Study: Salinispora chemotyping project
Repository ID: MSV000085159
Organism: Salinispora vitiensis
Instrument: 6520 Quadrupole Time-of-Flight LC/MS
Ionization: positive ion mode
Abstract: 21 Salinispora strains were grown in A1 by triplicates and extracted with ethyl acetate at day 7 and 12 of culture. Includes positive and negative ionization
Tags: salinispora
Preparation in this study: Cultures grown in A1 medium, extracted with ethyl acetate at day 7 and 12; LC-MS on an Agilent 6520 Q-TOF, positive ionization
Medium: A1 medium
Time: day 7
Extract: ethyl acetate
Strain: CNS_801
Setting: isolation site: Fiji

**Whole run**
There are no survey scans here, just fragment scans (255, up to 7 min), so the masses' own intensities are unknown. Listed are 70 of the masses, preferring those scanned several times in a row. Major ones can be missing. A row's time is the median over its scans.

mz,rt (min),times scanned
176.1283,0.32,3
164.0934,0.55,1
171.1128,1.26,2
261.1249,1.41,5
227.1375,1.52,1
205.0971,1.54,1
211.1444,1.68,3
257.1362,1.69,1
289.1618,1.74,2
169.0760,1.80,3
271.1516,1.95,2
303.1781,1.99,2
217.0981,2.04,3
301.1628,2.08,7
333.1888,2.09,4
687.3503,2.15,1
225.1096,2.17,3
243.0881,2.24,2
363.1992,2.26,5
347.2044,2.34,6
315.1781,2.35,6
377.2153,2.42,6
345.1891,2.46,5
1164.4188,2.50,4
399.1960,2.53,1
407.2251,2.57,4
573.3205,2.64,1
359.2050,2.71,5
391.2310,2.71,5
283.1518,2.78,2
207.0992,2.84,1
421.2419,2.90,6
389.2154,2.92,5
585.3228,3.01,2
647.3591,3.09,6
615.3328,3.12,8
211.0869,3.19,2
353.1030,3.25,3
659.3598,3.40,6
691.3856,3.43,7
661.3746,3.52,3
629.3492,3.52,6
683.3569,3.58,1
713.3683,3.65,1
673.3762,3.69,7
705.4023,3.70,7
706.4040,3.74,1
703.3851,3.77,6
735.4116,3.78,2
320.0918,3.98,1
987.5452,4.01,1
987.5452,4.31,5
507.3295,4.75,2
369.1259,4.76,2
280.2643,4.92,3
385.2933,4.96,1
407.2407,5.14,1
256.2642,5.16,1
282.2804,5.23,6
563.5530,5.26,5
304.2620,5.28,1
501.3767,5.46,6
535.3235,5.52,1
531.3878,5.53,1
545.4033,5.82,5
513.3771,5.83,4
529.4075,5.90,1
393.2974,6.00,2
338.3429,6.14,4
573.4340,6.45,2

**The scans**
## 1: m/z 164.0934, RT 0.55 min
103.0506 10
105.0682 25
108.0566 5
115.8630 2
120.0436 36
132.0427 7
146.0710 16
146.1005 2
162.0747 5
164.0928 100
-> [M+H]+ of C7H9N5; best candidate, uncertain: 6-dimethylaminopurine, CN(C)c1ncnc2nc[nH]c12.

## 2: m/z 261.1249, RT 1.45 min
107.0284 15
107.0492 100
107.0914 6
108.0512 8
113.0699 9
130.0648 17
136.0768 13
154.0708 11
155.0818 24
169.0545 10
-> [M+H]+ of C14H16N2O3; probably cyclo(tyrosyl-prolyl), O=C1NC(Cc2ccc(O)cc2)C(=O)N2CCCC12 or a near isomer. This scan alone may not settle the call. (p = 0.85).
Peak assignments:
107.0492 C7H7O+
113.0699 C5H9N2O+
130.0648 C9H8N+
155.0818 C7H11N2O2+

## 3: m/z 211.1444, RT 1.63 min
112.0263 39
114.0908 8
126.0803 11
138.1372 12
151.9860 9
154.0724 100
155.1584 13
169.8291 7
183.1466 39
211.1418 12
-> [M+H]+ of C11H18N2O2; a weak lead is Cyclo(proline-leucine), CC(C)CC1NC(=O)C2CCCN2C1=O or something close to it. (p = 0.62). Likely class: Carboxylic acids and derivatives.
Peak assignments:
112.0263 C4H4N2O2+•
114.0908 C6H12NO+ (C5H7NO lost)
154.0724 C7H10N2O2+•
211.1418 precursor

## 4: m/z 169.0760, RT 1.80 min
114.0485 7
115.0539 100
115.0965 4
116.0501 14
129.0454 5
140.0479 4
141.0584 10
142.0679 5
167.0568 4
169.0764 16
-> Ion C11H9N2+, likely [M+H]+ of C11H8N2; structure open. This scan alone may not settle the call. (p = 0.92).
Structure candidates for C11H8N2 [M+H]+, most likely first:
Norharman, c1ccc2c(c1)[nH]c1cnccc12 (0.16)
5-Carboline, c1ccc2c(c1)[nH]c1ccncc12 (0.06)
Carboline, c1ccc2c(c1)[nH]c1ncccc12 (0.03)
something else (0.75)
Peak assignments:
115.0539 C9H7+ (C2H2N2 lost)
116.0501 C8H6N+ (C3H3N lost)
129.0454 C8H5N2+ (C3H4 lost)
169.0764 precursor

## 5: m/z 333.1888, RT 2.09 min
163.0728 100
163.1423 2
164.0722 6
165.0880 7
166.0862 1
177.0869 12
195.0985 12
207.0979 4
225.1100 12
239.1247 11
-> Ion C12H25N6O5+, likely [M+H]+ of C12H24N6O5; structure open. (p = 0.97).
Structure candidates for C12H24N6O5 [M+H]+, most likely first:
COCN(COC)c1nc(NCO)nc(N(COC)COC)n1 (0.47)
COCNc1nc(N(CO)COC)nc(N(COC)COC)n1 (0.30)
something else (0.23)
Peak assignments:
163.0728 C6H7N6+
165.0880 C6H9N6+
195.0985 C6H15N2O5+
207.0979 C7H15N2O5+
225.1100 C10H15N3O3+•
239.1247 C9H15N6O2+

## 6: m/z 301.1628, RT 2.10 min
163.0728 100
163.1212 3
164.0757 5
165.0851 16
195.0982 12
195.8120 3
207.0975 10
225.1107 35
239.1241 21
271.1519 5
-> Ion C11H21N6O4+, likely [M+H]+ of C11H20N6O4; structure open. (p = 0.93).
Structure candidates, most likely first:
COCNc1nc(N(CO)COC)nc(N(CO)COC)n1 as [M+H-H2O]+ (0.18)
COCNc1nc(NC(C)=O)nc(N(COC)COC)n1 as [M+H]+ (0.07)
COCN(CO)c1nc(NCO)nc(N(COC)COC)n1 as [M+H-H2O]+ (0.06)
COCNc1nc(N(C)COC)nc(N(C=O)COC)n1 as [M+H]+ (0.04)
something else (0.65)
Peak assignments:
163.0728 C6H7N6+
195.0982 C7H11N6O+
207.0975 C8H11N6O+
239.1241 C9H15N6O2+ (C2H6O2 lost)
271.1519 C10H19N6O3+ (CH2O lost)

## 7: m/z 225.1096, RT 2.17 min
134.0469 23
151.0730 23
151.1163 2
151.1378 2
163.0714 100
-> [M+H]+ of C8H12N6O2; best candidate, uncertain: 2-[(2,6-diaminopurin-9-yl)methoxy]ethanol, Nc1nc(N)c2ncn(COCCO)c2n1. (p = 0.69).
Structure candidates for C8H12N6O2 [M+H]+, most likely first:
2-[(2,6-diaminopurin-9-yl)methoxy]ethanol, Nc1nc(N)c2ncn(COCCO)c2n1 (0.69)
something else (0.31)
Peak assignments:
163.0714 C6H7N6+ (C2H6O2 lost)

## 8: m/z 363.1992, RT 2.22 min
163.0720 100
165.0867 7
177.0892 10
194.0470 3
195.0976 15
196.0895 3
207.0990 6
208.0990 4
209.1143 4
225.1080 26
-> Ion C13H27N6O6+, likely [M+H]+ of C13H26N6O6; structure open. (p = 0.93). Likely class: Organonitrogen compounds.
Structure candidates for C13H26N6O6 [M+H]+, most likely first:
COCN(CO)c1nc(N(CO)COC)nc(N(COC)COC)n1 (0.47)
COCN(COC)c1nc(N(CO)CO)nc(N(COC)COC)n1 (0.21)
COCN(CO)c1nc(N(COC)COC)nc(N(CO)C(C)O)n1 (0.03)
something else (0.29)
Peak assignments:
209.1143 C7H17N2O5+
225.1080 C7H17N2O6+

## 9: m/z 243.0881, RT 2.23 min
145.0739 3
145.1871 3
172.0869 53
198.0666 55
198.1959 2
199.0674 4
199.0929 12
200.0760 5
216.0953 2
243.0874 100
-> Likely lumichrome, Cc1cc2nc3[nH]c(=O)[nH]c(=O)c3nc2cc1C (C12H10N4O2, [M+H]+). This scan alone may not settle the call. (p = 0.74).
Structure candidates for C12H10N4O2 [M+H]+, most likely first:
lumichrome, Cc1cc2nc3[nH]c(=O)[nH]c(=O)c3nc2cc1C (0.74)
6,9-dimethyl-1H-benzo[g]pteridine-2,4-dione, Cc1ccc(C)c2nc3c(=O)[nH]c(=O)[nH]c3nc12 (0.05)
something else (0.21)
Peak assignments:
172.0869 C10H10N3+ (C2HNO2 lost)
198.0666 C11H8N3O+ (CH3NO lost)
243.0874 precursor

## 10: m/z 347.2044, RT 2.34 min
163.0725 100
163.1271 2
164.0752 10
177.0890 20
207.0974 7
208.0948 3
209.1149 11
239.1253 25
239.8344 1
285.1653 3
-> [M+H]+ of C13H26N6O5; best candidate, uncertain: COCNc1nc(N(COC)COC)nc(N(COC)COC)n1. (p = 0.69).
Structure candidates for C13H26N6O5 [M+H]+, most likely first:
COCNc1nc(N(COC)COC)nc(N(COC)COC)n1 (0.69)
something else (0.31)
Peak assignments:
163.0725 C6H7N6+
207.0974 C7H15N2O5+
209.1149 C10H15N3O2+•
239.1253 C11H17N3O3+•

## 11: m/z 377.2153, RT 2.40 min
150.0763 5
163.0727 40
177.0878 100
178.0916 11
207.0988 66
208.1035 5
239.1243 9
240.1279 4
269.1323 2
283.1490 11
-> Level 2: C14H28N6O6 | [M+H]+ | COCN(CO)c1nc(N(COC)COC)nc(N(COC)COC)n1.
Peak assignments:
163.0727 C6H7N6+
207.0988 C8H11N6O+
239.1243 C8H19N2O6+
283.1490 C11H19N6O3+

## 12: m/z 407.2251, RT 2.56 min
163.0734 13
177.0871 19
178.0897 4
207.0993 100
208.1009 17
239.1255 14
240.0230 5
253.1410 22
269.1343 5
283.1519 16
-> Ion C15H31N6O7+, likely [M+H]+ of C15H30N6O7; structure open. (p = 0.73).
Structure candidates for C15H30N6O7 [M+H]+, most likely first:
COCOCN(COC)c1nc(N(CO)COC)nc(N(COC)COC)n1 (0.49)
something else (0.51)
Peak assignments:
207.0993 C8H11N6O+
239.1255 C11H17N3O3+•
253.1410 C12H19N3O3+•
269.1343 C9H21N2O7+
283.1519 C13H21N3O4+•

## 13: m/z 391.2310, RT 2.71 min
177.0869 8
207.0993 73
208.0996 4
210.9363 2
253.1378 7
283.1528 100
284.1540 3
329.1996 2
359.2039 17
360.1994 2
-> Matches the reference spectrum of Hexa(methoxymethyl)melamine. Formula C15H30N6O6, ion [M+H]+, structure COCN(COC)c1nc(N(COC)COC)nc(N(COC)COC)n1. No standard was run, so an isomer is possible.
Peak assignments:
207.0993 C8H11N6O+
283.1528 C13H21N3O4+•
359.2039 C14H27N6O5+ (CH4O lost)

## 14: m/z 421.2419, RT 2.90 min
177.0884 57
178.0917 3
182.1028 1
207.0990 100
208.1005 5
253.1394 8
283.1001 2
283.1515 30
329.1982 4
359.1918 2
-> Likely COCOCN(COC)c1nc(N(COC)COC)nc(N(COC)COC)n1 (C16H32N6O7, [M+H]+). (p = 0.76).
Structure candidates for C16H32N6O7 [M+H]+, most likely first:
COCOCN(COC)c1nc(N(COC)COC)nc(N(COC)COC)n1 (0.76)
something else (0.24)
Peak assignments:
177.0884 C7H9N6+
207.0990 C8H11N6O+
253.1394 C9H21N2O6+

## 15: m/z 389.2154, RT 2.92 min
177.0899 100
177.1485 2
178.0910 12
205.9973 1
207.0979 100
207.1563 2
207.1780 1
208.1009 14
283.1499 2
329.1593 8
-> Ion C15H29N6O6+, likely [M+H]+ of C15H28N6O6; structure open. (p = 0.86).
Structure candidates for C15H28N6O6 [M+H]+, most likely first:
COCN(COC)c1nc(N(COC)COC)nc(N2COC(C)OC2)n1 (0.10)
COCN(COC)c1nc(N(COC)COC)nc(N(COC)C(C)=O)n1 (in silico) (0.03)
something else (0.87)
Peak assignments:
177.0899 C11H13O2+

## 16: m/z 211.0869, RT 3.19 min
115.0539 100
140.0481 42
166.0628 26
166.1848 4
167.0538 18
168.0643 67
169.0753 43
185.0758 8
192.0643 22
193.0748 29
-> [M+H]+ of C13H10N2O; best candidate, uncertain: 1-acetyl beta carboline, CC(=O)c1nccc2c1[nH]c1ccccc12. This scan alone may not settle the call. (p = 0.68).
Structure candidates for C13H10N2O [M+H]+, most likely first:
1-acetyl beta carboline, CC(=O)c1nccc2c1[nH]c1ccccc12 (0.68)
1-(3H-benzo[e]benzimidazol-2-yl)ethanone, CC(=O)c1nc2c(ccc3ccccc32)[nH]1 (0.04)
something else (0.28)
Peak assignments:
115.0539 C9H7+ (C4H4N2O lost)
140.0481 C10H6N+ (C3H5NO lost)
169.0753 C11H9N2+ (C2H2O lost)
193.0748 C13H9N2+ (H2O lost)

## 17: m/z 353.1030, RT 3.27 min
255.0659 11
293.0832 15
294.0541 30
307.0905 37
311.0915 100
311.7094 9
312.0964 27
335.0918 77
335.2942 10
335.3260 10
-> Ion C20H17O6+, likely [M+H]+ of C20H16O6; structure open. (p = 0.98).
Structure candidates for C20H16O6 [M+H]+, most likely first:
COc1cccc2c1C(=O)c1c(O)cc3c(c1C2=O)C(=O)CC(C)(O)C3 (0.31)
CCC1(O)CC(=O)c2c(cc(O)c3c2C(=O)c2cccc(O)c2C3=O)C1 (0.10)
something else (0.59)
Peak assignments:
255.0659 C15H11O4+ (C5H6O2 lost)
311.0915 C18H15O5+ (C2H2O lost)
335.0918 C20H15O5+ (H2O lost)

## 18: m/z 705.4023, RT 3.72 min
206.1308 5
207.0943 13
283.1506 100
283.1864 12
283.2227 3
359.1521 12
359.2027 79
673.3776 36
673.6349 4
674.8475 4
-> Formula C44H50F2N4O2 ([M+H]+), rings plus double bonds: 21. No structure assigned.
Peak assignments:
206.1308 C8H17FN3O2+
207.0943 C8H13F2N2O2+
359.2027 C20H25F2N4+

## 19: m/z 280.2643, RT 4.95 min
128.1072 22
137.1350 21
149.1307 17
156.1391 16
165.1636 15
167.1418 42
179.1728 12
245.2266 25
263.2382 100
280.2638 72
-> Likely the lipid FA 18:2 amide (C18H33NO, [M+H]+). (p = 0.80).
Peak assignments:
128.1072 C7H14NO+
156.1391 C9H18NO+
165.1636 C12H21+
167.1418 C11H19O+
245.2266 C18H29+ (H2O + NH3 lost)
263.2382 C18H31O+ (NH3 lost)
280.2638 precursor

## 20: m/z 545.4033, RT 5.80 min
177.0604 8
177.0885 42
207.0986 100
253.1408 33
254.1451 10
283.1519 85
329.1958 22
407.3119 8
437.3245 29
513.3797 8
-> Ion C26H53N6O6+, likely [M+H]+ of C26H52N6O6; structure open. (p = 0.79).
Structure candidates for C26H52N6O6 [M+H]+, most likely first:
CCCCCCCCCCCCOCN(COC)c1nc(N(COC)COC)nc(N(COC)COC)n1 (in silico) (0.22)
something else (0.78)
Peak assignments:
177.0604 C4H9N4O4+
177.0885 C7H9N6+
329.1958 C17H29O6+
437.3245 C24H43N3O4+•

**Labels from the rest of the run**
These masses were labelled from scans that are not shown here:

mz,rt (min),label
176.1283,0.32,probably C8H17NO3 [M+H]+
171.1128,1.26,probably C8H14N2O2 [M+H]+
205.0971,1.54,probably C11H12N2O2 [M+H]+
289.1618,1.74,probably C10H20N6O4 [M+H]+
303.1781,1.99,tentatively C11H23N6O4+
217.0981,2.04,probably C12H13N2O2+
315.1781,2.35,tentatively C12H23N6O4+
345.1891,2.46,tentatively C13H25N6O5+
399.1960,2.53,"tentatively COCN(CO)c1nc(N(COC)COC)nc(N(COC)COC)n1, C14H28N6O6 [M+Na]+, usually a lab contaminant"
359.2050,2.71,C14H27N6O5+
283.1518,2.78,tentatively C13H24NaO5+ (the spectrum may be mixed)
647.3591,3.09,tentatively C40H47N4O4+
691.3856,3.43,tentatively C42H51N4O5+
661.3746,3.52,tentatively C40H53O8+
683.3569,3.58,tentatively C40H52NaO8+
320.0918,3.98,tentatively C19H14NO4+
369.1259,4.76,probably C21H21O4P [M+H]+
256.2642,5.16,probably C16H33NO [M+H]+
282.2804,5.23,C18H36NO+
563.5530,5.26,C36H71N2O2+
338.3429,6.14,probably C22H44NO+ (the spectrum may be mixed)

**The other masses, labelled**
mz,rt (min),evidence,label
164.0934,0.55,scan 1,"tentatively 6-dimethylaminopurine, C7H9N5 [M+H]+"
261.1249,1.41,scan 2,"likely cyclo(tyrosyl-prolyl) or an isomer, C14H16N2O3 [M+H]+"
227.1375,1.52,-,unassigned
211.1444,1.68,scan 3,"tentatively Cyclo(proline-leucine) or an isomer, C11H18N2O2 [M+H]+"
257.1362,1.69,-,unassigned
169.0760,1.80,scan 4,probably C11H8N2 [M+H]+
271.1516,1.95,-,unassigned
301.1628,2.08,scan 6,probably C11H20N6O4 [M+H]+
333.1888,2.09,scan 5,probably C12H24N6O5 [M+H]+
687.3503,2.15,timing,probably [2M+Na]+ of the molecule that gives 333.1888 (C12H24N6O5)
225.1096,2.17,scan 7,"tentatively 2-[(2,6-diaminopurin-9-yl)methoxy]ethanol, C8H12N6O2 [M+H]+"
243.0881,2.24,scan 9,"likely lumichrome, C12H10N4O2 [M+H]+"
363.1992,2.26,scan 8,probably C13H26N6O6 [M+H]+
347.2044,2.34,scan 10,"tentatively COCNc1nc(N(COC)COC)nc(N(COC)COC)n1, C13H26N6O5 [M+H]+, usually a lab contaminant"
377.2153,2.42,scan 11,"putatively COCN(CO)c1nc(N(COC)COC)nc(N(COC)COC)n1, C14H28N6O6 [M+H]+, usually a lab contaminant"
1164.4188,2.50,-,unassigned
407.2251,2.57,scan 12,probably C15H30N6O7 [M+H]+
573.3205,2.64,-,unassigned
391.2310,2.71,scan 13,"putatively Hexa(methoxymethyl)melamine, C15H30N6O6 [M+H]+, usually a lab contaminant"
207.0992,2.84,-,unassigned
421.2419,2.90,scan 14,"likely COCOCN(COC)c1nc(N(COC)COC)nc(N(COC)COC)n1, C16H32N6O7 [M+H]+, usually a lab contaminant"
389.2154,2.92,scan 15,probably C15H28N6O6 [M+H]+
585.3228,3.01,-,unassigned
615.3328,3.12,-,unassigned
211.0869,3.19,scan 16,"tentatively 1-acetyl beta carboline, C13H10N2O [M+H]+"
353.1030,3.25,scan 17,probably C20H16O6 [M+H]+
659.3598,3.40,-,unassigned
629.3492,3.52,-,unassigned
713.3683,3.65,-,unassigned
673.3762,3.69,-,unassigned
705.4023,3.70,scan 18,probably C44H50F2N4O2 [M+H]+
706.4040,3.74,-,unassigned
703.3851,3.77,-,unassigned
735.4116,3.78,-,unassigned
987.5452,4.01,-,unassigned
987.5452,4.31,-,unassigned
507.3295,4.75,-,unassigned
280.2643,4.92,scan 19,"likely FA 18:2 amide, C18H33NO [M+H]+"
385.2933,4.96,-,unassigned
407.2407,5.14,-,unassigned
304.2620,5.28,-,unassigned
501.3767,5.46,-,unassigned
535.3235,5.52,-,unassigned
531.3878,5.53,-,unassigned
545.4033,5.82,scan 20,probably C26H52N6O6 [M+H]+
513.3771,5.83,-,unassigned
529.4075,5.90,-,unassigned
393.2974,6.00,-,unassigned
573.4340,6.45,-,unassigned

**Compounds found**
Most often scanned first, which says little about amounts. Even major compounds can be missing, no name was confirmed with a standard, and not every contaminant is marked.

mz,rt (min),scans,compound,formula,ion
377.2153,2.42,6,"putatively COCN(CO)c1nc(N(COC)COC)nc(N(COC)COC)n1, usually a lab contaminant",C14H28N6O6,[M+H]+
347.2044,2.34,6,"tentatively COCNc1nc(N(COC)COC)nc(N(COC)COC)n1, usually a lab contaminant",C13H26N6O5,[M+H]+
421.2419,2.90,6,"likely COCOCN(COC)c1nc(N(COC)COC)nc(N(COC)COC)n1, usually a lab contaminant",C16H32N6O7,[M+H]+
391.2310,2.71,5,"putatively Hexa(methoxymethyl)melamine, usually a lab contaminant",C15H30N6O6,[M+H]+
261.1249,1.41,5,likely cyclo(tyrosyl-prolyl) or an isomer,C14H16N2O3,[M+H]+
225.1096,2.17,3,"tentatively 2-[(2,6-diaminopurin-9-yl)methoxy]ethanol",C8H12N6O2,[M+H]+
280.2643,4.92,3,likely FA 18:2 amide,C18H33NO,[M+H]+
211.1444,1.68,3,tentatively Cyclo(proline-leucine) or an isomer,C11H18N2O2,[M+H]+
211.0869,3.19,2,tentatively 1-acetyl beta carboline,C13H10N2O,[M+H]+
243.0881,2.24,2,likely lumichrome,C12H10N4O2,[M+H]+
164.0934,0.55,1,tentatively 6-dimethylaminopurine,C7H9N5,[M+H]+